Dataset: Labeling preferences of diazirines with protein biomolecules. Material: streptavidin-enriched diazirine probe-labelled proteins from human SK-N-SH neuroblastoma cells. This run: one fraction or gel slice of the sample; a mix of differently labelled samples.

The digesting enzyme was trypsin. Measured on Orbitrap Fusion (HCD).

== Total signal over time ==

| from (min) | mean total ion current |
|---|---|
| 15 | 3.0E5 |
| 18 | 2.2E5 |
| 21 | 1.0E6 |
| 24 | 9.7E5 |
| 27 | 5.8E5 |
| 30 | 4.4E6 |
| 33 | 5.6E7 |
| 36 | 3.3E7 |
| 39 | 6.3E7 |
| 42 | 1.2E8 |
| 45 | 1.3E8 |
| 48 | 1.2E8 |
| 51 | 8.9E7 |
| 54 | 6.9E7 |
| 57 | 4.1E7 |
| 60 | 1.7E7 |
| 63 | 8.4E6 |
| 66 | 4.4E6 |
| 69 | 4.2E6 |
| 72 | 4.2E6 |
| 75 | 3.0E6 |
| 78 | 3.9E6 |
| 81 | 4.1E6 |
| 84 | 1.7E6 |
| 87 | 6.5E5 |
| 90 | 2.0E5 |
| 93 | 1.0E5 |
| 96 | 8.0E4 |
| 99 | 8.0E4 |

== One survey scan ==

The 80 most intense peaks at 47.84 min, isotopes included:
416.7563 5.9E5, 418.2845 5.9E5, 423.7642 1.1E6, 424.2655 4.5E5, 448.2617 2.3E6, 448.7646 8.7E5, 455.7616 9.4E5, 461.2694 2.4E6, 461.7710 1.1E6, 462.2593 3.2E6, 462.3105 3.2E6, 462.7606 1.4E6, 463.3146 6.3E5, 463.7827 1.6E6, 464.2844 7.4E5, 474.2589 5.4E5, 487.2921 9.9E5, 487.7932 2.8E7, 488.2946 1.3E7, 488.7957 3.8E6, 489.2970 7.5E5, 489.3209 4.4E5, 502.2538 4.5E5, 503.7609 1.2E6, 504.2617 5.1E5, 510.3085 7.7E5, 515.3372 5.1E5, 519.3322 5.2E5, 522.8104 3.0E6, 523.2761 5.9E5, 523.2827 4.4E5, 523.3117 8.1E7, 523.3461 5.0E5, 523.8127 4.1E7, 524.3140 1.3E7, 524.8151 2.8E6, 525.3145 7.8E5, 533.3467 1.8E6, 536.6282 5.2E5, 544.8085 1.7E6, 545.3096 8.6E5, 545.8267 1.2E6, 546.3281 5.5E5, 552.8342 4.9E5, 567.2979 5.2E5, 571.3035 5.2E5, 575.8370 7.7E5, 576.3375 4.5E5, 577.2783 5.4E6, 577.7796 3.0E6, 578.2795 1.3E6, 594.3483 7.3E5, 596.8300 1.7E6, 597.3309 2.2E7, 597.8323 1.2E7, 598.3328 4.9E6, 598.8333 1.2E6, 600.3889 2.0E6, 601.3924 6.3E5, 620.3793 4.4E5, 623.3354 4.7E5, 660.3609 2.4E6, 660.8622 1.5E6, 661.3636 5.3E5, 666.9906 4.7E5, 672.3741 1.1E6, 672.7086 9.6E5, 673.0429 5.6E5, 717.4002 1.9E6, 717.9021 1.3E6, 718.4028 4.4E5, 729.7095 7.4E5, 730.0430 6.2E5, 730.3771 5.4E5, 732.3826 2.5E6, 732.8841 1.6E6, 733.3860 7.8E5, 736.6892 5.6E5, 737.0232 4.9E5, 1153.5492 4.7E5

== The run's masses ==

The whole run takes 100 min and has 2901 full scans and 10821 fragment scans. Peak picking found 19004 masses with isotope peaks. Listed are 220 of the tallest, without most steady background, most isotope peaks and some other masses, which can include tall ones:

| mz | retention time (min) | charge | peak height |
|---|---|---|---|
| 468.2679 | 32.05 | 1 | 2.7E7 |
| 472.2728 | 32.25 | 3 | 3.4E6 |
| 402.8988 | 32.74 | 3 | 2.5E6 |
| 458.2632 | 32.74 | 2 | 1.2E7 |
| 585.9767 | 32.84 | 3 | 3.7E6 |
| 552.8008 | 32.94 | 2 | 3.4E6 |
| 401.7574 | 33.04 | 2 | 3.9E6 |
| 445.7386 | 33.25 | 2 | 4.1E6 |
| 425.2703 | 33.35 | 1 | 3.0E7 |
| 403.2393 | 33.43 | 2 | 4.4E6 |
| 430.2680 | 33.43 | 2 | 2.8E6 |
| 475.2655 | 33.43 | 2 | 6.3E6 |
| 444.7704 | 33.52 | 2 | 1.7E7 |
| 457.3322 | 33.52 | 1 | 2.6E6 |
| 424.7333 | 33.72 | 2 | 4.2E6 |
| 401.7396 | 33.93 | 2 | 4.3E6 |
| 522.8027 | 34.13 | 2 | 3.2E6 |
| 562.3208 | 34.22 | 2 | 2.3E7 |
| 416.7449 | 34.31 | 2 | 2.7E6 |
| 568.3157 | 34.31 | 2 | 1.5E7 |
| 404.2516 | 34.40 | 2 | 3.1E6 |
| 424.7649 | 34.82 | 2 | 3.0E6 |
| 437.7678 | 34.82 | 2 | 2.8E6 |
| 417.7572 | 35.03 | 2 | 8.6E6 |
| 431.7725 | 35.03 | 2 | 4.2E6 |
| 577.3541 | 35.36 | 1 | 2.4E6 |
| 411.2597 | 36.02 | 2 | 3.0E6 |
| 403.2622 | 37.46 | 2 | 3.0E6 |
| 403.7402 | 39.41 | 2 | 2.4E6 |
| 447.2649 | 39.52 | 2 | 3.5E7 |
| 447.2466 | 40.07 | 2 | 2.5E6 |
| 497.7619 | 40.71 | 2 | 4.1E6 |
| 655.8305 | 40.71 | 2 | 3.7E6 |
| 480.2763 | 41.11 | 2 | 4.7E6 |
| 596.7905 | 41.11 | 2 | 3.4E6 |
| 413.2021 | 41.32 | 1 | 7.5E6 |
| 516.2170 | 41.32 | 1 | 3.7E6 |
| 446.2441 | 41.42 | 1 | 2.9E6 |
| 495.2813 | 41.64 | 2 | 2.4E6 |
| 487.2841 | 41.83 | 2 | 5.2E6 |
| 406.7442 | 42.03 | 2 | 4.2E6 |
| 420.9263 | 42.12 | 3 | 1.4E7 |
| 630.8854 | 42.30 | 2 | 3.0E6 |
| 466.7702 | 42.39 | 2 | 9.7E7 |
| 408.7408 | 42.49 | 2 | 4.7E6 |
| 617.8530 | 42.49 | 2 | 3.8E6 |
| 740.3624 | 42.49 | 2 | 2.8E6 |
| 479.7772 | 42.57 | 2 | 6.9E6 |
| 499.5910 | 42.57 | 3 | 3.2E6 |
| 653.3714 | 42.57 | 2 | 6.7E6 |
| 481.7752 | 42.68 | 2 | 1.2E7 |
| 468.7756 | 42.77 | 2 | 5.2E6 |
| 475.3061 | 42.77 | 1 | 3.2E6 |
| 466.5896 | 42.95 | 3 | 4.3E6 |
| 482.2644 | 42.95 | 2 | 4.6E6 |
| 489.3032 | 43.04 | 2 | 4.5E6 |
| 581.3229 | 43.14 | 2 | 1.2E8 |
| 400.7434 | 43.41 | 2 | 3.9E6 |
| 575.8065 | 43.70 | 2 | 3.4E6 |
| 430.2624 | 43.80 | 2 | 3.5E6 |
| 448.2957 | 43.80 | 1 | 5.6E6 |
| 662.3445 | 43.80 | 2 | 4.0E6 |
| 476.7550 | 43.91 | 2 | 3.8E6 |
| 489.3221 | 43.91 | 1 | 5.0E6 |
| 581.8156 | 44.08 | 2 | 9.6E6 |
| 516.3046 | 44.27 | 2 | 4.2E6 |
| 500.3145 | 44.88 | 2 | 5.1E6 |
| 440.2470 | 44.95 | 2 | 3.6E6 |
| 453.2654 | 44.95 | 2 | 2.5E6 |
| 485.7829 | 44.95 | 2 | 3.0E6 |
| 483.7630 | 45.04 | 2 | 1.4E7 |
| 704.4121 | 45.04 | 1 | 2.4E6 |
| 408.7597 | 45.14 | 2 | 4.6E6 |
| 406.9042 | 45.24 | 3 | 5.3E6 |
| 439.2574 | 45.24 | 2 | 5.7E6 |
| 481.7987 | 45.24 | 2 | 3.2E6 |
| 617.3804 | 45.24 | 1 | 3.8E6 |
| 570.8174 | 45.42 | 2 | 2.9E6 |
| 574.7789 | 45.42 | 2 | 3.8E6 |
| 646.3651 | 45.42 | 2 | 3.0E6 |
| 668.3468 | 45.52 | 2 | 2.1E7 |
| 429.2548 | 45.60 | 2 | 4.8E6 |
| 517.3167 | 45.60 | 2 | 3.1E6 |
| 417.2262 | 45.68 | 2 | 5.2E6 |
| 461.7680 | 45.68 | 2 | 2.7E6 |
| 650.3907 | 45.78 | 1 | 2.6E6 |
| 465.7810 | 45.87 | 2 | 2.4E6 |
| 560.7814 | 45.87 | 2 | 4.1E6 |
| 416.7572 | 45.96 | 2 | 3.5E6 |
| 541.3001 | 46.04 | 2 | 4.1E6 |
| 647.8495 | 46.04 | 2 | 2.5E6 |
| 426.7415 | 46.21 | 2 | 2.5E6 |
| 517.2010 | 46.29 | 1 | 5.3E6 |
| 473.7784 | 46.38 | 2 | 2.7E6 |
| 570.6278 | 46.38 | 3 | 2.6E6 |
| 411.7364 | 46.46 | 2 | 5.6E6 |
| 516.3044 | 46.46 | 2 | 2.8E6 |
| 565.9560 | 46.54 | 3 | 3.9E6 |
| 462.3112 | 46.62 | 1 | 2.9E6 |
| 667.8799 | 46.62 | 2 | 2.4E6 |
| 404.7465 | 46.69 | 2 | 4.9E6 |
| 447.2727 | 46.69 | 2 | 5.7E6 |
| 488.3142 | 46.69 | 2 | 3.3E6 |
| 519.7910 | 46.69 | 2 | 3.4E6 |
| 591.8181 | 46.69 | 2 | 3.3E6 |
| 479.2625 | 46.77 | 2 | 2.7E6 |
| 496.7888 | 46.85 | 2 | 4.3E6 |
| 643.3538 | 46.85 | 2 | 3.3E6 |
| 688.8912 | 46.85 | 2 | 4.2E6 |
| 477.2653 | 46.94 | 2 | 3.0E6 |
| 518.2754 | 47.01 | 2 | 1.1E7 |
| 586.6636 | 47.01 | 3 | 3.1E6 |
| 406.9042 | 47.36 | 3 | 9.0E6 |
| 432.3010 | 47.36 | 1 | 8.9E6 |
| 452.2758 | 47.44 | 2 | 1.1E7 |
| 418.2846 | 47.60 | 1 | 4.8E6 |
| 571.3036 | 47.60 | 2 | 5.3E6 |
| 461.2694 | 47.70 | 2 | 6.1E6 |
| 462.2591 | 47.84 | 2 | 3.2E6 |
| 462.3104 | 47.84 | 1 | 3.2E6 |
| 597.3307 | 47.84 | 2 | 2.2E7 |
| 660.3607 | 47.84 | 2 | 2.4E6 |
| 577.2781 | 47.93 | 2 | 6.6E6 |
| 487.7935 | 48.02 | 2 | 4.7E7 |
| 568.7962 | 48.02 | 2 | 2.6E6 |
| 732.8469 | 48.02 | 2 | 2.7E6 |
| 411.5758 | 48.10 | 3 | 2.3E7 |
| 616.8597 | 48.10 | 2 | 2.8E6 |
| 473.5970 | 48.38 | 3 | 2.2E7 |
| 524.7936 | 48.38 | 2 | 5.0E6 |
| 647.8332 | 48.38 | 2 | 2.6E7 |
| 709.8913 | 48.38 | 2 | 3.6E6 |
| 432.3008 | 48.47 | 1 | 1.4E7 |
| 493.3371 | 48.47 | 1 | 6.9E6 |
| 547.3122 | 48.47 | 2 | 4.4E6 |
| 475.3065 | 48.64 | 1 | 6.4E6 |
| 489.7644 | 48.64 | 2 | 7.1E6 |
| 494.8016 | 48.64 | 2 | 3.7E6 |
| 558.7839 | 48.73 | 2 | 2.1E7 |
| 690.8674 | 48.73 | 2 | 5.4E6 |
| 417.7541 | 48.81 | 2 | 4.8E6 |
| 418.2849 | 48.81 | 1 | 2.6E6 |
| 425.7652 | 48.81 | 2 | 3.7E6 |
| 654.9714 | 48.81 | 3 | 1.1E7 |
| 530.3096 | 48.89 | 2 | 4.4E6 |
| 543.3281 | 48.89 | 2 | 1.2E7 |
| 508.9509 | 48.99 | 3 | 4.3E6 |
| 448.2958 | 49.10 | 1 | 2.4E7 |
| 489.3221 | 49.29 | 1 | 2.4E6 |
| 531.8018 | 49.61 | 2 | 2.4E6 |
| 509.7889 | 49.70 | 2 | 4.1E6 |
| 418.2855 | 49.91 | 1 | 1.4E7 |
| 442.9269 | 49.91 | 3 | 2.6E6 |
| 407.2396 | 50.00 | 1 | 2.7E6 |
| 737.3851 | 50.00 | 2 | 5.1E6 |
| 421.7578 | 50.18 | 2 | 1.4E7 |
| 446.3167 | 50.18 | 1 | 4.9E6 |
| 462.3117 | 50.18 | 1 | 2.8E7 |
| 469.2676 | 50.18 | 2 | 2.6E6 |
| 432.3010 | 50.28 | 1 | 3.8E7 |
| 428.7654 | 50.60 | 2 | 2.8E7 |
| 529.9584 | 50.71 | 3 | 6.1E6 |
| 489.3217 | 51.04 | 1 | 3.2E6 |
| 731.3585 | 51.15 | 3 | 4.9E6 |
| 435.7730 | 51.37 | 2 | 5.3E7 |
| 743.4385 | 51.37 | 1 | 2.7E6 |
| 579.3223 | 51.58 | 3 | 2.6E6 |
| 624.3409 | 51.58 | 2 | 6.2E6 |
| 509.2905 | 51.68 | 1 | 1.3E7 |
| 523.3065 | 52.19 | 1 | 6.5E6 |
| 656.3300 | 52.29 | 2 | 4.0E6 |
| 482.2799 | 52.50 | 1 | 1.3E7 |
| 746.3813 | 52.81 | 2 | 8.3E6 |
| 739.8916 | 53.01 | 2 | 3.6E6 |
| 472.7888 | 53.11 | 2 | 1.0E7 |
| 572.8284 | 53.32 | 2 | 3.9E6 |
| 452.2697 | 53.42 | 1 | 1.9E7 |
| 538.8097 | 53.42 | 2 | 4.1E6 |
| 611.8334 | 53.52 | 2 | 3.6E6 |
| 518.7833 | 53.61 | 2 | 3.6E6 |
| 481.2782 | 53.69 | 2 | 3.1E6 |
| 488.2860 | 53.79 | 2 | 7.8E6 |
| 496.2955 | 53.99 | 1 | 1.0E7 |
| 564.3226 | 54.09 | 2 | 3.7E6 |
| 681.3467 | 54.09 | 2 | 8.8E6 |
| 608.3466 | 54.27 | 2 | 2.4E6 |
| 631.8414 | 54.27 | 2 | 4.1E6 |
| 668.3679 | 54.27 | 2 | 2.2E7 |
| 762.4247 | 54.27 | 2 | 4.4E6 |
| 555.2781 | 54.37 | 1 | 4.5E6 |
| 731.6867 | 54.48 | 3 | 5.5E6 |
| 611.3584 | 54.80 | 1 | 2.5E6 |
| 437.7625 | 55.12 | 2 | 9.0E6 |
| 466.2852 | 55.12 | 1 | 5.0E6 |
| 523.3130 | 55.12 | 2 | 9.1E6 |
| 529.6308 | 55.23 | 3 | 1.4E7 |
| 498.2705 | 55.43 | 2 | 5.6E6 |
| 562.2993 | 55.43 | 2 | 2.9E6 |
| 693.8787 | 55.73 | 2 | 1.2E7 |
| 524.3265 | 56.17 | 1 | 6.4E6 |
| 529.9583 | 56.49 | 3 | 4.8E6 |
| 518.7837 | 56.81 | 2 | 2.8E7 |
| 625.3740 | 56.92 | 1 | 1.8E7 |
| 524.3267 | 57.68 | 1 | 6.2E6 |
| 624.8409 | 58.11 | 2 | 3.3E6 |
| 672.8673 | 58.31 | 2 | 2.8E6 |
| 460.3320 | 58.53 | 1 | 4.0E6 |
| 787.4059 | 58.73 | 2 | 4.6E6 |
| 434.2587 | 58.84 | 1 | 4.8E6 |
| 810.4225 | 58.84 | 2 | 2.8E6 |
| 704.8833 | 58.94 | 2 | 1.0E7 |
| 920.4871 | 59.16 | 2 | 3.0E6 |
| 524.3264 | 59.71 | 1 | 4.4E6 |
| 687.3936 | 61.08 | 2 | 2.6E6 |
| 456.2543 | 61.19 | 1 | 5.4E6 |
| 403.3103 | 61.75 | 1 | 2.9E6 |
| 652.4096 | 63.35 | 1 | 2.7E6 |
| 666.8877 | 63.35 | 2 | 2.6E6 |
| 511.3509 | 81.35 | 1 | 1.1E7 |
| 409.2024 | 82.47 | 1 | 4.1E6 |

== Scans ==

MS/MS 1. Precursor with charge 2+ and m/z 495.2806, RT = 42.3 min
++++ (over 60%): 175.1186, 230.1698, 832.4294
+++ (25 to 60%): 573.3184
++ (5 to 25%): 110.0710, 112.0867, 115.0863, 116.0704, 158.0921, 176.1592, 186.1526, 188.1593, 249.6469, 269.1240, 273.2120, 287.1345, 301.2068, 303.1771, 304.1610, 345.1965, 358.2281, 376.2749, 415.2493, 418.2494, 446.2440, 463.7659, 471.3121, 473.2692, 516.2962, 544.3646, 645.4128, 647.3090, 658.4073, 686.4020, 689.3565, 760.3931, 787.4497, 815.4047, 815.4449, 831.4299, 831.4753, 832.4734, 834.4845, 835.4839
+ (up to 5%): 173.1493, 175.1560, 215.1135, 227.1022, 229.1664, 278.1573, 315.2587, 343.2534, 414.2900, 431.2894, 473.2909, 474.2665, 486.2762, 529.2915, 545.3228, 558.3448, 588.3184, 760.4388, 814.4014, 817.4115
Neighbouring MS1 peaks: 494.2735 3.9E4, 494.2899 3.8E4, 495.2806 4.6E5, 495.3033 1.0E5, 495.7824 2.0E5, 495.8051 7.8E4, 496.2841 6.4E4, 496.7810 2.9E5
Match: [TMT6plex]-AGGTGLER, firm
From: Filamin-C (FLNC, Q14315)
Annotated peaks: 175.1186: y1 | 230.1698: tag ion | 573.3184: b5 | 686.4020: b6 | 158.0921: y1-NH3 | 658.4073: a6 | 689.3565: y7 | 112.0867: R-NH3 immonium | 815.4449: b7 | 287.1345: y2-NH3 | 273.2120: a1 | 301.2068: b1 | 516.2962: b4 | 787.4497: a7 | 358.2281: b2 | 304.1610: y2 | 415.2493: b3 | 474.2665: y4 | 545.3228: a5 | 486.2762: prec-H2O++

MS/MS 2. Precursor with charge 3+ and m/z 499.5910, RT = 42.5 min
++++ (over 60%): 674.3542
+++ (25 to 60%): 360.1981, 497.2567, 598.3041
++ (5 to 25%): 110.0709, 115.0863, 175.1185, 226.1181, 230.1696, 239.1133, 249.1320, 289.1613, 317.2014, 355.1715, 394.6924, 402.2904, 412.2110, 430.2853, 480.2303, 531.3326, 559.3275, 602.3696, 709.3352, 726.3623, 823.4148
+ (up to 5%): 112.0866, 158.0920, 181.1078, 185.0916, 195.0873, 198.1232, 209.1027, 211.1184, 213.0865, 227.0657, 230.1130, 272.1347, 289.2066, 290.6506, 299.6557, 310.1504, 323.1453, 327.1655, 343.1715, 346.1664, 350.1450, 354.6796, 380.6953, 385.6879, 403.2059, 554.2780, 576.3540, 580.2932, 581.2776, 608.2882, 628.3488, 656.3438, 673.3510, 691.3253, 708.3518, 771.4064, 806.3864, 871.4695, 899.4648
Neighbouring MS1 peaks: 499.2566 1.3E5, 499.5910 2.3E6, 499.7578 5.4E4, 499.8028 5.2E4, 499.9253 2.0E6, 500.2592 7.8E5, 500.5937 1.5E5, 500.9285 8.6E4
Match: [TMT6plex]-SLEDPQTHANR, firm
From: Heat shock protein HSP 90-alpha (HSP90AA1, P07900)
Annotated peaks: 674.3542: b4 | 598.3041: y5 | 497.2567: y4 | 360.1981: y3 | 559.3275: b3 | 430.2853: b2 | 110.0709: H immonium | 726.3623: y6 | 249.1320: y4++ | 317.2014: b1 | 175.1185: y1 | 226.1181: internal PQ | 709.3352: y6-NH3 | 230.1696: tag ion | 412.2110: y7++ | 823.4148: y7 | 239.1133: internal TH | 531.3326: a3 | 289.1613: y2 | 402.2904: a2 | 355.1715: y6-NH3++ | 480.2303: y4-NH3 | 209.1027: internal HA | 272.1347: y2-NH3 | 198.1232: internal PQ-CO | 656.3438: b4-H2O | 299.6557: y5++ | 581.2776: y5-NH3 | 771.4064: b5 | 899.4648: b6 | 708.3518: y6-H2O | 112.0866: R-NH3 immonium | 354.6796: y6-H2O++ | 403.2059: y7-H2O++ | 310.1504: internal THA | 289.2066: a1 | 343.1715: y3-NH3 | 580.2932: y5-H2O | 158.0920: y1-NH3 | 211.1184: internal TH-CO | 806.3864: y7-NH3 | 185.0916: internal DP-CO | 230.1130: internal QT | 181.1078: internal HA-CO | 871.4695: a6 | 327.1655: internal PQT | 213.0865: internal DP | 290.6506: y5-H2O++ | 323.1453: internal HAN

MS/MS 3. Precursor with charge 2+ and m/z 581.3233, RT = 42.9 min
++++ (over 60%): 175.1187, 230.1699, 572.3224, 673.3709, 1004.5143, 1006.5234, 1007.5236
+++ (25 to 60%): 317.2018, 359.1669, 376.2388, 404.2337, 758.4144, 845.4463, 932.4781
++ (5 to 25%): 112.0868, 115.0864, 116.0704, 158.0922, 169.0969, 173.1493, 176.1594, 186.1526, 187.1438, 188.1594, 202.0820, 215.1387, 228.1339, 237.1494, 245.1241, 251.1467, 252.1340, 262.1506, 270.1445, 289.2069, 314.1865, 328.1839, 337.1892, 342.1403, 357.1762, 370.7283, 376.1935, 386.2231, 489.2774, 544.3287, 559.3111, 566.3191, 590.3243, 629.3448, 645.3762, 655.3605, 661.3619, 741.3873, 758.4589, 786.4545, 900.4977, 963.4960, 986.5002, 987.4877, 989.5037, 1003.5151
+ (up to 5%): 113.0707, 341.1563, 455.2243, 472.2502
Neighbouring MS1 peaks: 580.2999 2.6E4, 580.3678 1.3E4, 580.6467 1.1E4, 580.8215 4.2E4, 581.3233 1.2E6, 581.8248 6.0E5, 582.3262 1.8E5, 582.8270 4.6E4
Match: [TMT6plex]-SSPATLNSR, firm
From: Trypsin (P00761, Sus scrofa), a common contaminant
Annotated peaks: 230.1699: tag ion | 673.3709: b5 | 572.3224: b4 | 175.1187: y1 | 404.2337: b2 | 317.2018: b1 | 758.4144: y7 | 376.2388: a2 | 845.4463: y8 | 359.1669: y3-NH3 | 245.1241: y2-NH3 | 289.2069: a1 | 655.3605: b5-H2O | 786.4545: b6 | 158.0922: y1-NH3 | 262.1506: y2 | 645.3762: a5 | 112.0868: R-NH3 immonium | 270.1445: internal PAT | 900.4977: b7 | 544.3287: a4 | 741.3873: y7-NH3 | 376.1935: y3 | 489.2774: y4 | 202.0820: internal NS | 661.3619: y6 | 590.3243: y5 | 758.4589: a6 | 252.1340: internal PAT-H2O | 187.1438: internal TL-CO | 386.2231: b2-H2O | 228.1339: internal LN | 215.1387: internal TL | 169.0969: internal PA | 357.1762: internal SPAT | 472.2502: y4-NH3

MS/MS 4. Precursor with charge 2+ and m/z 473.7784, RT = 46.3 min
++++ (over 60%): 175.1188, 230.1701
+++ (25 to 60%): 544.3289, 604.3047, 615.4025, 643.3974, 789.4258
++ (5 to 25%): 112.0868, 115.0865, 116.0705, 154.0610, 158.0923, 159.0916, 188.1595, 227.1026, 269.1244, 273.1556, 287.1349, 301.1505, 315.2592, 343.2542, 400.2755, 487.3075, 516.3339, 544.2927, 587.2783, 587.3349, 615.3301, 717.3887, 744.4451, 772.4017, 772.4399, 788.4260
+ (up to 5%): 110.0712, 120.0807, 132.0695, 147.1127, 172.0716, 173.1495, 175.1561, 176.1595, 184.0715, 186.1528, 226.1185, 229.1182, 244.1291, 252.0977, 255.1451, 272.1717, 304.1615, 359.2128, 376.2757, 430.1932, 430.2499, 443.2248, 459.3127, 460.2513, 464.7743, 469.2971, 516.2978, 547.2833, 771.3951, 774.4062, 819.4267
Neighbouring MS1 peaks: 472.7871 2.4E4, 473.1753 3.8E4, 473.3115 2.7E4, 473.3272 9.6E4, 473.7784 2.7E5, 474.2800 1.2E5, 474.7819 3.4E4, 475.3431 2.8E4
Match: [TMT6plex]-IGSGVER, firm
From: Heterogeneous nuclear ribonucleoprotein M (HNRNPM, P52272)
Annotated peaks: 175.1188: y1 | 230.1701: tag ion | 544.3289: b4 | 604.3047: y6 | 643.3974: b5 | 615.4025: a5 | 158.0923: y1-NH3 | 315.2592: a1 | 287.1349: y2-NH3 | 343.2542: b1 | 772.4399: b6 | 112.0868: R-NH3 immonium | 487.3075: b3 | 744.4451: a6 | 400.2755: b2 | 587.2783: y6-NH3 | 516.3339: a4 | 301.1505: internal GSGV | 304.1615: y2 | 244.1291: internal SGV | 547.2833: y5 | 464.7743: prec-H2O++ | 226.1185: internal SGV-H2O | 460.2513: y4 | 459.3127: a3 | 443.2248: y4-NH3 | 229.1182: internal VE | 469.2971: b3-H2O

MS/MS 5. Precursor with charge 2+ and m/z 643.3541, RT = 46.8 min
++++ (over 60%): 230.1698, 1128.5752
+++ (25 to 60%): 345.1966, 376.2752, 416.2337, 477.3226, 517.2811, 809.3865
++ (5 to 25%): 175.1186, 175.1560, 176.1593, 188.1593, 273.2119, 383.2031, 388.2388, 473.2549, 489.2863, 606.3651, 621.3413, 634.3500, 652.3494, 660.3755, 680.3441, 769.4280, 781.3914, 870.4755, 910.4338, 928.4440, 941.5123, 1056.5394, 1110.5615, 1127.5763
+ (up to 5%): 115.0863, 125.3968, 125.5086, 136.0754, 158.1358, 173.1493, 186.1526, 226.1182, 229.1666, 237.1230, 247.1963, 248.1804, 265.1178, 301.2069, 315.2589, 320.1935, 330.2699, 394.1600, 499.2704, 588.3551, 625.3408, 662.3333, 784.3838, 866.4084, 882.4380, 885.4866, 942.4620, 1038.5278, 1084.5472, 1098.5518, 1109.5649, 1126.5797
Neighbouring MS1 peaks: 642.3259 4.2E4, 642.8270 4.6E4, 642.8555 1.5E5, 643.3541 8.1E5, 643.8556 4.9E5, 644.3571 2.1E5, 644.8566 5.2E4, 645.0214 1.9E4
Match: [TMT6plex]-DATYETK[TMT6plex], firm
From: Cofilin-1 (CFL1, P23528) (or a close relative)
Annotated peaks: 230.1698: tag ion | 345.1966: b1 | 517.2811: b3 | 477.3226: y2 | 809.3865: b5 | 416.2337: b2 | 376.2752: y1 | 680.3441: b4 | 941.5123: y6 | 606.3651: y3 | 388.2388: a2 | 769.4280: y4 | 870.4755: y5 | 489.2863: a3 | 652.3494: a4 | 910.4338: b6 | 781.3914: a5 | 634.3500: prec-H2O++ | 136.0754: Y immonium | 499.2704: b3-H2O | 662.3333: b4-H2O | 588.3551: y3-H2O | 882.4380: a6 | 265.1178: internal TY | 237.1230: internal TY-CO | 394.1600: internal TYE

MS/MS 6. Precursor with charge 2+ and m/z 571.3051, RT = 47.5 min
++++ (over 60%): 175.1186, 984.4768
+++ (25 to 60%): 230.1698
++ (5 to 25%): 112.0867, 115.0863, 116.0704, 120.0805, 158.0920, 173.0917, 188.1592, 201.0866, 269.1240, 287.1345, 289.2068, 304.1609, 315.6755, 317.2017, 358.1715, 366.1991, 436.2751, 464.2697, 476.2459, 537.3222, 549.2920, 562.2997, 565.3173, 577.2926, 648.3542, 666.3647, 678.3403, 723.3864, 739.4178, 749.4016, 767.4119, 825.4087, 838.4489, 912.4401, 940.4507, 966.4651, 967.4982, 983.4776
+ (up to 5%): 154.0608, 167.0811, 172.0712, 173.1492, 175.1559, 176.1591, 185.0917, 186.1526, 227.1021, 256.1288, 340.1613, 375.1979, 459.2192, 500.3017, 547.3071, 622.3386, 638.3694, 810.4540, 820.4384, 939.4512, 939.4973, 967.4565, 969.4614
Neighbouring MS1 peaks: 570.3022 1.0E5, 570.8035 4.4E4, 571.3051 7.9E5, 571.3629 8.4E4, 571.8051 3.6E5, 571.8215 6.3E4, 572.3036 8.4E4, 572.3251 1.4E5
Match: [TMT6plex]-SFTTTAER, firm
From: Actin, cytoplasmic 2 (ACTG1, P63261) (or a close relative)
Annotated peaks: 175.1186: y1 | 230.1698: tag ion | 317.2017: b1 | 767.4119: b5 | 666.3647: b4 | 565.3173: b3 | 158.0920: y1-NH3 | 838.4489: b6 | 464.2697: b2 | 287.1345: y2-NH3 | 825.4087: y7 | 648.3542: b4-H2O | 678.3403: y6 | 749.4016: b5-H2O | 358.1715: y3-NH3 | 289.2068: a1 | 562.2997: prec-H2O++ | 112.0867: R-NH3 immonium | 120.0805: F immonium | 201.0866: internal AE | 173.0917: internal TA | 577.2926: y5 | 436.2751: a2 | 476.2459: y4 | 304.1609: y2 | 967.4982: b7 | 739.4178: a5 | 537.3222: a3 | 810.4540: a6 | 547.3071: b3-H2O | 375.1979: y3 | 820.4384: b6-H2O | 638.3694: a4 | 459.2192: y4-NH3 | 939.4973: a7

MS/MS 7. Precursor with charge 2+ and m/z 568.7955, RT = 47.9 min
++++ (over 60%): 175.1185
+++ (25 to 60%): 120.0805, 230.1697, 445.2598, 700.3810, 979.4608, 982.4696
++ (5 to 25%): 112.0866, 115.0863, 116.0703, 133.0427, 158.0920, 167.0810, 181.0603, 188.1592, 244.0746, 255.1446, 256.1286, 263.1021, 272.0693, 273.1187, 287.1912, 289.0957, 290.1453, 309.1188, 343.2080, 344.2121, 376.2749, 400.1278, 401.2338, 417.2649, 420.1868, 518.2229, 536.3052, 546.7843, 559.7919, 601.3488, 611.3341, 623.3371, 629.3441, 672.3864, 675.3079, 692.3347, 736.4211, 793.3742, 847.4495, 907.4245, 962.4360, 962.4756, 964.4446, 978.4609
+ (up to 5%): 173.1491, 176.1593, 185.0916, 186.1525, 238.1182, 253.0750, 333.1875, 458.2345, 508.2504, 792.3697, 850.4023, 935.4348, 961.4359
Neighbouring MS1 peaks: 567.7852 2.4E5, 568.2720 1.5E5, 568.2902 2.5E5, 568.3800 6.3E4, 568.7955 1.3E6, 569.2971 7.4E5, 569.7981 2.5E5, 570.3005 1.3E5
Match: [TMT6plex]-GGTPSAFDR, firm
From: ATP-dependent 6-phosphofructokinase, liver type (PFKL, P17858) (or a close relative)
Annotated peaks: 175.1185: y1 | 120.0805: F immonium | 230.1697: tag ion | 445.2598: b3 | 700.3810: b6 | 629.3441: b5 | 692.3347: y6 | 158.0920: y1-NH3 | 273.1187: y2-NH3 | 417.2649: a3 | 672.3864: a6 | 112.0866: R-NH3 immonium | 344.2121: b2 | 962.4756: b8 | 611.3341: b5-H2O | 793.3742: y7 | 675.3079: y6-NH3 | 287.1912: b1 | 420.1868: y3-NH3 | 256.1286: internal GTP | 559.7919: prec-H2O++ | 290.1453: y2 | 518.2229: internal PSAFD | 847.4495: b7 | 601.3488: a5 | 263.1021: internal FD | 167.0810: internal PS-H2O | 508.2504: y4 | 238.1182: internal GTP-H2O | 850.4023: y8 | 185.0916: internal PS

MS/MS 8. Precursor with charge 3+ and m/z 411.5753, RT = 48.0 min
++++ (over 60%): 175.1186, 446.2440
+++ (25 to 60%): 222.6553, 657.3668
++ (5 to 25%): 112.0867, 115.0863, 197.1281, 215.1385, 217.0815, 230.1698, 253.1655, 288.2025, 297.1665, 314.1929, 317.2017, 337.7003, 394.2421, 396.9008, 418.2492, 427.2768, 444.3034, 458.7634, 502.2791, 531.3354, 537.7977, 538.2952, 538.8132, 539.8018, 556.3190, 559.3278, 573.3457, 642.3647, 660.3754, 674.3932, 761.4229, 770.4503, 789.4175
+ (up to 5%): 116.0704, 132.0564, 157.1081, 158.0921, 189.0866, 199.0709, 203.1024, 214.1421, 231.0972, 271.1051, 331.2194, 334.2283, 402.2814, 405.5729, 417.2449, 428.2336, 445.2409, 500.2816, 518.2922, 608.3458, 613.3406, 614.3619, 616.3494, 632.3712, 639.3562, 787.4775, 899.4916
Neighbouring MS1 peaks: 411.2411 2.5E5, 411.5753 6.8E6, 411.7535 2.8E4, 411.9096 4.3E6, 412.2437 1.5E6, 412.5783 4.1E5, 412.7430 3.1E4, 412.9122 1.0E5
Match: [TMT6plex]-SEITELRR, firm
From: Keratin, type I cytoskeletal 10 (KRT10, P13645) (or a close relative), a common contaminant
Annotated peaks: 446.2440: b2 | 175.1186: y1 | 222.6553: y3++ | 657.3668: y5-NH3 | 418.2492: a2 | 556.3190: y4-NH3 | 559.3278: b3 | 427.2768: y3-NH3 | 317.2017: b1 | 112.0867: R-NH3 immonium | 394.2421: y6++ | 789.4175: b5 | 230.1698: tag ion | 674.3932: y5 | 660.3754: b4 | 314.1929: y2-NH3 | 444.3034: y3 | 531.3354: a3 | 458.7634: y7++ | 770.4503: y6-NH3 | 337.7003: y5++ | 573.3457: y4 | 215.1385: internal IT | 761.4229: a5 | 197.1281: internal IT-H2O | 642.3647: b4-H2O | 632.3712: a4 | 231.0972: internal TE | 214.1421: y3-NH3++ | 899.4916: y7-NH3 | 158.0921: y1-NH3 | 331.2194: y2 | 157.1081: y1-H2O | 428.2336: b2-H2O | 203.1024: internal TE-CO | 500.2816: internal TELR | 787.4775: y6 | 405.5729: prec-H2O+++

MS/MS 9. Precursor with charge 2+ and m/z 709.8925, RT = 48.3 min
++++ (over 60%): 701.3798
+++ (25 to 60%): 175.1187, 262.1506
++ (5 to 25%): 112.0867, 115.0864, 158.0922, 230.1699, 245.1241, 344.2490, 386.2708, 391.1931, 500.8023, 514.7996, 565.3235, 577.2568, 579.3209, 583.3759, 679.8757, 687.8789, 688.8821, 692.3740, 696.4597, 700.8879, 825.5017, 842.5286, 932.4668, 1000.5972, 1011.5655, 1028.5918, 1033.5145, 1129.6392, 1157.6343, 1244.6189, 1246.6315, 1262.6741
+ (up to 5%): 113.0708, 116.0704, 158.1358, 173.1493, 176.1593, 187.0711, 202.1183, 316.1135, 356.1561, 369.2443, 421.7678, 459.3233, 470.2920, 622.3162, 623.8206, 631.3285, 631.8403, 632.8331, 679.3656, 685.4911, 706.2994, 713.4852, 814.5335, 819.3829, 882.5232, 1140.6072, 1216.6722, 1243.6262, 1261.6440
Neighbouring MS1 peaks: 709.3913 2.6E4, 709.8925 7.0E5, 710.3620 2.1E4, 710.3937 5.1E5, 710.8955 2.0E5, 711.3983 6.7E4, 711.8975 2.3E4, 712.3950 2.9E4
Match: [TMT6plex]-RTLLEGEESR, firm
From: Keratin, type II cytoskeletal 1 (KRT1, P04264) (or a close relative), a common contaminant
Annotated peaks: 701.3798: prec-NH3++ | 262.1506: y2 | 175.1187: y1 | 577.2568: y5 | 1033.5145: y9 | 700.8879: prec-H2O++ | 230.1699: tag ion | 391.1931: y3 | 386.2708: b1 | 245.1241: y2-NH3 | 1129.6392: a8 | 158.0922: y1-NH3 | 1157.6343: b8 | 112.0867: R-NH3 immonium | 1028.5918: b7 | 579.3209: b8++ | 825.5017: b5-NH3 | 696.4597: b4-NH3 | 842.5286: b5 | 583.3759: b3-NH3 | 1000.5972: a7 | 514.7996: b7++ | 932.4668: y8 | 1011.5655: b7-NH3 | 819.3829: y7 | 1140.6072: b8-NH3 | 814.5335: a5 | 470.2920: b2-NH3 | 421.7678: b5++ | 882.5232: b6-NH3 | 706.2994: y6 | 187.0711: internal EG | 685.4911: a4 | 316.1135: internal EGE | 459.3233: a2 | 713.4852: b4

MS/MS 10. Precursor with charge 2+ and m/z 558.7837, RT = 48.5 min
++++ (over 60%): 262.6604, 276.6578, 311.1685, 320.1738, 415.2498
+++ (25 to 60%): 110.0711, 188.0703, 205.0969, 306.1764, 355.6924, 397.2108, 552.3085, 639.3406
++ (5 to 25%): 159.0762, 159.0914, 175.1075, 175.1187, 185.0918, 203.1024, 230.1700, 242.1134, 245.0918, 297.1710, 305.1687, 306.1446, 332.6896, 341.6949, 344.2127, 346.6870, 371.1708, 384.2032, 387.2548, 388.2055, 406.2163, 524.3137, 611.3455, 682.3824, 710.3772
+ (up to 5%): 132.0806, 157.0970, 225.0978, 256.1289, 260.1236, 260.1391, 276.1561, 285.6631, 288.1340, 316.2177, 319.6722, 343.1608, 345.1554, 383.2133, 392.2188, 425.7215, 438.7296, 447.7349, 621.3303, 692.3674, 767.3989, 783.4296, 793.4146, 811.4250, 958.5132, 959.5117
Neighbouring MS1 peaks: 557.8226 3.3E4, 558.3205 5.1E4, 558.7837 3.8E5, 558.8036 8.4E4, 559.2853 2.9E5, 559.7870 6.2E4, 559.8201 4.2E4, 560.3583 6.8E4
Match: [TMT6plex]-NAHSATTW, firm
From: Streptavidin (P22629, Streptomyces avidinii), a common contaminant
Annotated peaks: 320.1738: b4++ | 415.2498: b2 | 311.1685: b4-H2O++ | 110.0711: H immonium | 552.3085: b3 | 205.0969: y1 | 397.2108: b6-H2O++ | 355.6924: b5++ | 639.3406: b4 | 159.0914: W immonium | 346.6870: b5-H2O++ | 306.1446: y2 | 344.2127: b1 | 387.2548: a2 | 524.3137: a3 | 230.1700: tag ion | 710.3772: b5 | 175.1075: internal TT-CO | 159.0762: internal SA | 611.3455: a4 | 185.0918: internal TT-H2O | 682.3824: a5 | 203.1024: internal TT | 242.1134: internal SAT-H2O | 406.2163: b6++ | 621.3303: b4-H2O | 811.4250: b6 | 288.1340: y2-H2O | 783.4296: a6 | 793.4146: b6-H2O | 692.3674: b5-H2O | 316.2177: a1 | 447.7349: b7-H2O++ | 260.1236: internal SAT | 225.0978: internal HS

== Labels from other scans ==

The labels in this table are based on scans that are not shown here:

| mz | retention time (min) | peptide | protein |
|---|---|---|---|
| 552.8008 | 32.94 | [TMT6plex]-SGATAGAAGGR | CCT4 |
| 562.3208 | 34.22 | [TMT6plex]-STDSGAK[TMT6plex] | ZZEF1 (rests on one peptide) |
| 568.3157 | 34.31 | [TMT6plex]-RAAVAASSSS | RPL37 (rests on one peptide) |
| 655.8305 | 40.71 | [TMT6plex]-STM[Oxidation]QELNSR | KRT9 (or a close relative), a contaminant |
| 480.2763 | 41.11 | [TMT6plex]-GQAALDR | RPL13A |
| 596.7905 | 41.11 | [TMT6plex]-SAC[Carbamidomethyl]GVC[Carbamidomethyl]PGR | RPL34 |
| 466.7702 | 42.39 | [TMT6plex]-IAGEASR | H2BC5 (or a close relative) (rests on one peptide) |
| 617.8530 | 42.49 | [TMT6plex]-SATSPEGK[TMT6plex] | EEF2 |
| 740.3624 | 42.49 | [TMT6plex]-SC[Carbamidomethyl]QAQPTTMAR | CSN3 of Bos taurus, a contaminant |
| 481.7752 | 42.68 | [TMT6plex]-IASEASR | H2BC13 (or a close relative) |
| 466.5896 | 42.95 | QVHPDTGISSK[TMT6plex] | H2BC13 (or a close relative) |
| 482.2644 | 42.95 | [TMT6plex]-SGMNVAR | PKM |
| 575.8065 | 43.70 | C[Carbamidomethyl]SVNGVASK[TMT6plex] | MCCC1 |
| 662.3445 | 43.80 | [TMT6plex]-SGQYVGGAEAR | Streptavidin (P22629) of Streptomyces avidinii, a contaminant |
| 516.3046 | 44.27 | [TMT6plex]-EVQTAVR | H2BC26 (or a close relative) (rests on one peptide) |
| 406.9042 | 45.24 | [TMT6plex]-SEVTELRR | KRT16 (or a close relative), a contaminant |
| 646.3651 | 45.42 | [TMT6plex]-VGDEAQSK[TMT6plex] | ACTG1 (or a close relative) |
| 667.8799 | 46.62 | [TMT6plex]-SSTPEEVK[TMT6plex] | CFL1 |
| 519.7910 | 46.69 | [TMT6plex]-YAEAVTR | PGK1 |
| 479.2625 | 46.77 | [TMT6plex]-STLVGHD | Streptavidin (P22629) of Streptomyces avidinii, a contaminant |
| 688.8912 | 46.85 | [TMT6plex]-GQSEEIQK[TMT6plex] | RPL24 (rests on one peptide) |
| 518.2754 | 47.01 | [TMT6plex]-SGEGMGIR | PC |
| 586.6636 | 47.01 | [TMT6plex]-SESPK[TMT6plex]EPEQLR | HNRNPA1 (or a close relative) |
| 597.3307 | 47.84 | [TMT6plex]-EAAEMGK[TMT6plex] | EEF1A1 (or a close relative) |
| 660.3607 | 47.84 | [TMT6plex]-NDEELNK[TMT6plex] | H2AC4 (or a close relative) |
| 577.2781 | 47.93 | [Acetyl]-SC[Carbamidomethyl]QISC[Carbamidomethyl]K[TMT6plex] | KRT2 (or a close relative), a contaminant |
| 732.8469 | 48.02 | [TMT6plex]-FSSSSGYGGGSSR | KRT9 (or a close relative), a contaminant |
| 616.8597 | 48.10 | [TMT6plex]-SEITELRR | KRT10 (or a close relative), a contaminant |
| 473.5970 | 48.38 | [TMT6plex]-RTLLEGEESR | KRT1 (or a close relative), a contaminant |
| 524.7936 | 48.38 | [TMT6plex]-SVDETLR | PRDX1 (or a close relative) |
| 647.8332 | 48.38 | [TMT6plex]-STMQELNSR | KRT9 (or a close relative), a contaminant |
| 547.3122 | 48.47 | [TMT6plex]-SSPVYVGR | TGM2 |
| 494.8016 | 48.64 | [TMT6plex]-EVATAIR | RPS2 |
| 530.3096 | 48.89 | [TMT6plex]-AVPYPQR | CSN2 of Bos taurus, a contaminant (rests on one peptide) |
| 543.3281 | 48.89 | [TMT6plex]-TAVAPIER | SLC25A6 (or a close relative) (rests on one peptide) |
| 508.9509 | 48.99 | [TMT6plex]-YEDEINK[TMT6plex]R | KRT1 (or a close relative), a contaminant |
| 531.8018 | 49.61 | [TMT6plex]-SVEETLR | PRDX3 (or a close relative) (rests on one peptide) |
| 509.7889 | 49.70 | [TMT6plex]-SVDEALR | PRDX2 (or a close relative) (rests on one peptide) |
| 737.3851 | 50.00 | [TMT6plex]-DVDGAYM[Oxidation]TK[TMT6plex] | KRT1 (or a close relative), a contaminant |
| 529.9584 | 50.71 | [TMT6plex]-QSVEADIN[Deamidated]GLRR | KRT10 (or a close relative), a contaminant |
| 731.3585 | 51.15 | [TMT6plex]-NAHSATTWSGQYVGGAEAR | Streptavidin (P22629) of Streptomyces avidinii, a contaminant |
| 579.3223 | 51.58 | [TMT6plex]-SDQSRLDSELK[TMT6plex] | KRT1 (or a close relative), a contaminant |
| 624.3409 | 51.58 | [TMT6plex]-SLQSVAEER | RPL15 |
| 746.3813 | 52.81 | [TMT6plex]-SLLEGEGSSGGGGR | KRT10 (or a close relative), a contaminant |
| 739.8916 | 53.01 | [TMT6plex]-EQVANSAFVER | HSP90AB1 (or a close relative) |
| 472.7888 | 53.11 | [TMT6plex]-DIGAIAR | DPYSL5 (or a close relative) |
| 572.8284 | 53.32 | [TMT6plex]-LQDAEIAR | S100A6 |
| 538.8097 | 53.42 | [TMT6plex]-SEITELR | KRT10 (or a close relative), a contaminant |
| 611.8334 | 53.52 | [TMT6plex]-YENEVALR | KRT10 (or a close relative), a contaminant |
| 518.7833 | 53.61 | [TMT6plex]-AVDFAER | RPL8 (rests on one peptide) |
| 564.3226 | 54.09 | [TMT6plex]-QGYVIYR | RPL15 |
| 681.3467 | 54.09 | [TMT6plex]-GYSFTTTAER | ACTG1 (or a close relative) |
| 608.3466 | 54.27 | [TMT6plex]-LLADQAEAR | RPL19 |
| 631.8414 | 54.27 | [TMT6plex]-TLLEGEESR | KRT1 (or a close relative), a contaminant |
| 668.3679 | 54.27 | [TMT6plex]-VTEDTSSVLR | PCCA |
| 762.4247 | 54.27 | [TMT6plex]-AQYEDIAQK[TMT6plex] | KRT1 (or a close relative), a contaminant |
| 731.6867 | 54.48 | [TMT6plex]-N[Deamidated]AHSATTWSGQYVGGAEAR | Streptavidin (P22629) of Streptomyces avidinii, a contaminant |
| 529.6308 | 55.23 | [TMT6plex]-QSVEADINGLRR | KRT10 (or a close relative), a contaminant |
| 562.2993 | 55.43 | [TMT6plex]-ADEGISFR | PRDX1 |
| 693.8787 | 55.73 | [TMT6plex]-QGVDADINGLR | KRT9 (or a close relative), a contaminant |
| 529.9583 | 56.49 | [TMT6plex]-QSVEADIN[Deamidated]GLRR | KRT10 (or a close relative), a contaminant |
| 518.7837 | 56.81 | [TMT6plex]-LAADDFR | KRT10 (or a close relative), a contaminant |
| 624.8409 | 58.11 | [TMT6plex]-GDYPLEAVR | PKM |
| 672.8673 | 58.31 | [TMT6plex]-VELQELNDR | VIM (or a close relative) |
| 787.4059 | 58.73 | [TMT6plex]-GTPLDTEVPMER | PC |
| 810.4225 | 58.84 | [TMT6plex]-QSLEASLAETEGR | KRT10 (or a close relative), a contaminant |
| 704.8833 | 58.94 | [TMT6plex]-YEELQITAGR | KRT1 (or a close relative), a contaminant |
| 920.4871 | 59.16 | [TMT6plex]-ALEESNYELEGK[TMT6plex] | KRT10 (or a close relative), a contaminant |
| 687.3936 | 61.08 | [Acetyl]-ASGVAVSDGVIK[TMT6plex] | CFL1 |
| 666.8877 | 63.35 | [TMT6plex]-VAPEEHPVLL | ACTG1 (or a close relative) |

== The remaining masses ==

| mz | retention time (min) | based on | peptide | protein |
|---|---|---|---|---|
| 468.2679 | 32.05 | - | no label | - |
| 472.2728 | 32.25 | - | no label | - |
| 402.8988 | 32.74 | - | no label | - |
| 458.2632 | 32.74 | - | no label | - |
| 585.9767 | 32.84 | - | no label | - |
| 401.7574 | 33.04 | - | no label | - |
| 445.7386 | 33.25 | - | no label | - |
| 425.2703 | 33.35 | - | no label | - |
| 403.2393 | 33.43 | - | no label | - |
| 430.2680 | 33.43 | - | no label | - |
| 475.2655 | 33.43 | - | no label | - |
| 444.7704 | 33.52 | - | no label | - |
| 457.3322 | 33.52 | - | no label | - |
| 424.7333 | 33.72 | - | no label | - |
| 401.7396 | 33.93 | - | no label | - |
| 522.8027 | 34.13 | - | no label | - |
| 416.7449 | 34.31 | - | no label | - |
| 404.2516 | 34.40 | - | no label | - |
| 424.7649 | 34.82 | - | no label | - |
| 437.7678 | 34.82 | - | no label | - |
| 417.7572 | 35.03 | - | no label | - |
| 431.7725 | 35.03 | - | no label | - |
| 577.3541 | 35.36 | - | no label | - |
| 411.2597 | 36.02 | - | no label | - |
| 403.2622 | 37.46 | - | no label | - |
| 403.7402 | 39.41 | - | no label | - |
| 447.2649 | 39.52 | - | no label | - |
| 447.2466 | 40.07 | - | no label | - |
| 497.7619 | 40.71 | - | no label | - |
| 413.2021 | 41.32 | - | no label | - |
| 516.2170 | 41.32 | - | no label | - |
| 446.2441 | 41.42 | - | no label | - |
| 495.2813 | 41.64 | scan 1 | [TMT6plex]-AGGTGLER | FLNC |
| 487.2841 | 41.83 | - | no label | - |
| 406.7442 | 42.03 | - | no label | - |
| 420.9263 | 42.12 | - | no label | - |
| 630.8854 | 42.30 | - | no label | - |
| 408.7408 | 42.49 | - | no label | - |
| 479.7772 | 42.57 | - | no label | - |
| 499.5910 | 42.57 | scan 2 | [TMT6plex]-SLEDPQTHANR | HSP90AA1 |
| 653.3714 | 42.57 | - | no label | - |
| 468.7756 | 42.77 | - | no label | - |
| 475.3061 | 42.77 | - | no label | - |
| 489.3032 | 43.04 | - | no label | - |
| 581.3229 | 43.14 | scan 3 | [TMT6plex]-SSPATLNSR | Trypsin (P00761) of Sus scrofa, a contaminant |
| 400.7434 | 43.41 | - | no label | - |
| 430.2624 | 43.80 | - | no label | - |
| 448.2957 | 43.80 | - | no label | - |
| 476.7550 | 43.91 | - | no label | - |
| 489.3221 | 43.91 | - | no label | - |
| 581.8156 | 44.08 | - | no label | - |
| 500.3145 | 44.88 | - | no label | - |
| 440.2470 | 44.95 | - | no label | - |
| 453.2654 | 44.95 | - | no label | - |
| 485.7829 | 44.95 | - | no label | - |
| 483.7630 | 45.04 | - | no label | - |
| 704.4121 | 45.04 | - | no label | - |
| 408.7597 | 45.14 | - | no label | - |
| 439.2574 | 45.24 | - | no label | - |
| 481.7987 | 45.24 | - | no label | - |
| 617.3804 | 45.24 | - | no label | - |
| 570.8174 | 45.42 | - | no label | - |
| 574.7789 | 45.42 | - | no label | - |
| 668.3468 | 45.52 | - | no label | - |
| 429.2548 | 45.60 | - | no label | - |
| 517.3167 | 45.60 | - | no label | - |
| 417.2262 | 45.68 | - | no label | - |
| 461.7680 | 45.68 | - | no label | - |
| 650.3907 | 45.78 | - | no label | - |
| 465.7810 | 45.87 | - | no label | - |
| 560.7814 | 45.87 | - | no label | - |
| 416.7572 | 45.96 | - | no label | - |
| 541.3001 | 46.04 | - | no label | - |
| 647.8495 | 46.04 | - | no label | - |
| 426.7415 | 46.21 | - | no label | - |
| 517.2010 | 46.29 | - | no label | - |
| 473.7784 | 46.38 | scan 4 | [TMT6plex]-IGSGVER | HNRNPM |
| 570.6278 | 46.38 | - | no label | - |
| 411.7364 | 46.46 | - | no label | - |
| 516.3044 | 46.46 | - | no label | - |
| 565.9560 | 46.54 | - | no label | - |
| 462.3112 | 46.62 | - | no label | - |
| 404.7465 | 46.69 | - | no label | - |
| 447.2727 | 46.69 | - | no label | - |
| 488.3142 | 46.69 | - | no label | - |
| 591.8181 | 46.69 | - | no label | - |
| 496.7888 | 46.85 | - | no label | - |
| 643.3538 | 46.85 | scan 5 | [TMT6plex]-DATYETK[TMT6plex] | CFL1 (or a close relative) |
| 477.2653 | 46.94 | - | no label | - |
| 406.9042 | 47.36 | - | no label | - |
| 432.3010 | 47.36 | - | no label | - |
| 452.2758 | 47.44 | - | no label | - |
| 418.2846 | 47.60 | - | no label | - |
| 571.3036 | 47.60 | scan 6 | [TMT6plex]-SFTTTAER | ACTG1 (or a close relative) |
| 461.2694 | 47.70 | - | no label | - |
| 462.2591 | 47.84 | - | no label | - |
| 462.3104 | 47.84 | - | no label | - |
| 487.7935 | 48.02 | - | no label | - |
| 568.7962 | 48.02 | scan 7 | [TMT6plex]-GGTPSAFDR | PFKL (or a close relative) |
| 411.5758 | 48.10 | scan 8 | [TMT6plex]-SEITELRR | KRT10 (or a close relative), a contaminant |
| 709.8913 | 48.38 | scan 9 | [TMT6plex]-RTLLEGEESR | KRT1 (or a close relative), a contaminant |
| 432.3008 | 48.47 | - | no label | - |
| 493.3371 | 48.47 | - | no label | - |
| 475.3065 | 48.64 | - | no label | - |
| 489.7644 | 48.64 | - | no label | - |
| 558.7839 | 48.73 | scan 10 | [TMT6plex]-NAHSATTW | Streptavidin (P22629) of Streptomyces avidinii, a contaminant |
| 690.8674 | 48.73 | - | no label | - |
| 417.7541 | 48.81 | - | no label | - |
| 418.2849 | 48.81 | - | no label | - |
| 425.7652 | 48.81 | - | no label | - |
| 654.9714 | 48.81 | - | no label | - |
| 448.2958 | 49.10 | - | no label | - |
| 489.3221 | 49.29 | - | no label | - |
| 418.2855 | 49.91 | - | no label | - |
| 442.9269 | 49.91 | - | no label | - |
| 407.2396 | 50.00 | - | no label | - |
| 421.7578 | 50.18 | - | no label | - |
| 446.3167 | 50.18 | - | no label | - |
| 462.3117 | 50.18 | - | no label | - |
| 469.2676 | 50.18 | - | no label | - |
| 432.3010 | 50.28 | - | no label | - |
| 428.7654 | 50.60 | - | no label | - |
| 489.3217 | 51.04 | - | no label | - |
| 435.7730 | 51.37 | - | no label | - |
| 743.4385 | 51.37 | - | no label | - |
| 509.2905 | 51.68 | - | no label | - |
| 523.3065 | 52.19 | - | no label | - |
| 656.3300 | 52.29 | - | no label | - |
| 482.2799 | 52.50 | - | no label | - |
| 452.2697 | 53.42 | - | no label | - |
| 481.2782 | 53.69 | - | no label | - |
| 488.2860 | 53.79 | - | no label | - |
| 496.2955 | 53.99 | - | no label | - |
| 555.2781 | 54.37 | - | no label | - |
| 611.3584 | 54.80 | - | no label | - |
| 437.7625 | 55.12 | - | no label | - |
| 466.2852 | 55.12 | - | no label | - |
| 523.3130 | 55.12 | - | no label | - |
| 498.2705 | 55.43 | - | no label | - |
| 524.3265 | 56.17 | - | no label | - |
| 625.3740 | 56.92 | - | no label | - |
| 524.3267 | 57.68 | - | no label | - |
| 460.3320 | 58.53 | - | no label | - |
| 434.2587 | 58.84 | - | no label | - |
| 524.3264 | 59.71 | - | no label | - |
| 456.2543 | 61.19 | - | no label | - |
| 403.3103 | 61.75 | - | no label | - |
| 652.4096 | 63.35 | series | likely an ethoxylated polymer, in a series 44.026 Da apart in neutral mass | - |
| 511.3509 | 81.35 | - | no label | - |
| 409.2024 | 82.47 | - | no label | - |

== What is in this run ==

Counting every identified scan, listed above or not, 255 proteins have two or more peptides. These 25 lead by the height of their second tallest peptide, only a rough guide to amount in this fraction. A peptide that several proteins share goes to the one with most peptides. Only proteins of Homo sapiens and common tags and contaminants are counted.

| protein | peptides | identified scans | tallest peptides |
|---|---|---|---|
| Keratin, type I cytoskeletal 9 (KRT9, P35527), a common contaminant | 20 | 54 | 2.7E7 2.6E7 1.2E7 |
| Keratin, type I cytoskeletal 10 (KRT10, P13645), a common contaminant | 25 | 81 | 2.8E7 2.3E7 2.1E7 |
| Keratin, type II cytoskeletal 1 (KRT1, P04264), a common contaminant | 24 | 68 | 3.1E7 2.2E7 1.0E7 |
| Actin, cytoplasmic 2 (ACTG1, P63261) | 18 | 42 | 3.2E7 2.1E7 8.8E6 |
| Histone H2B type 1-L (H2BC13, Q99880) (or a close relative) | 7 | 27 | 1.0E8 1.2E7 4.3E6 |
| Streptavidin (P22629, Streptomyces avidinii), a common contaminant | 12 | 41 | 2.1E7 5.5E6 4.0E6 |
| Pyruvate carboxylase, mitochondrial (PC, P11498) | 19 | 44 | 1.1E7 4.6E6 2.2E6 |
| Keratin, type II cytoskeletal 2 epidermal (KRT2, P35908), a common contaminant | 12 | 23 | 6.6E6 4.2E6 1.6E6 |
| Large ribosomal subunit protein eL15 (RPL15, P61313) | 2 | 4 | 6.2E6 3.7E6 |
| Pyruvate kinase PKM (PKM, P14618) | 5 | 8 | 4.6E6 3.3E6 2.7E5 |
| Peroxiredoxin-1 (PRDX1, Q06830) | 2 | 4 | 5.0E6 2.9E6 |
| Cofilin-1 (CFL1, P23528) | 3 | 6 | 3.3E6 2.6E6 2.4E6 |
| Vimentin (VIM, P08670) | 20 | 41 | 2.8E6 2.2E6 1.4E6 |
| Heat shock protein HSP 90-alpha (HSP90AA1, P07900) | 5 | 14 | 3.2E6 2.2E6 1.6E6 |
| Keratin, type II cytoskeletal 5 (KRT5, P13647), a common contaminant | 6 | 13 | 4.4E6 2.2E6 2.0E6 |
| Triosephosphate isomerase (TPI1, P60174) | 3 | 5 | 2.5E6 2.2E6 3600 |
| Small ribosomal subunit protein uS5 (RPS2, P15880) | 2 | 3 | 3.7E6 2.2E6 |
| Heat shock protein HSP 90-beta (HSP90AB1, P08238) | 9 | 27 | 3.6E6 2.1E6 1.7E6 |
| Heterogeneous nuclear ribonucleoprotein M (HNRNPM, P52272) | 7 | 12 | 2.7E6 2.1E6 1.7E6 |
| Keratin, type I cytoskeletal 14 (KRT14, P02533), a common contaminant | 13 | 33 | 2.1E6 1.9E6 1.4E6 |
| Protein S100-A6 (S100A6, P06703) | 2 | 4 | 3.9E6 1.6E6 |
| Heterogeneous nuclear ribonucleoprotein U (HNRNPU, Q00839) | 4 | 19 | 1.4E6 1.4E6 2.4E5 |
| Methylcrotonoyl-CoA carboxylase subunit alpha, mitochondrial (MCCC1, Q96RQ3) | 7 | 16 | 3.4E6 1.4E6 1.2E6 |
| Trifunctional enzyme subunit alpha, mitochondrial (HADHA, P40939) | 3 | 6 | 1.5E6 1.3E6 3.7E5 |
| Histone H2A type 1-B/E (H2AC4, P04908) (or a close relative) | 3 | 5 | 2.4E6 1.2E6 4.2E5 |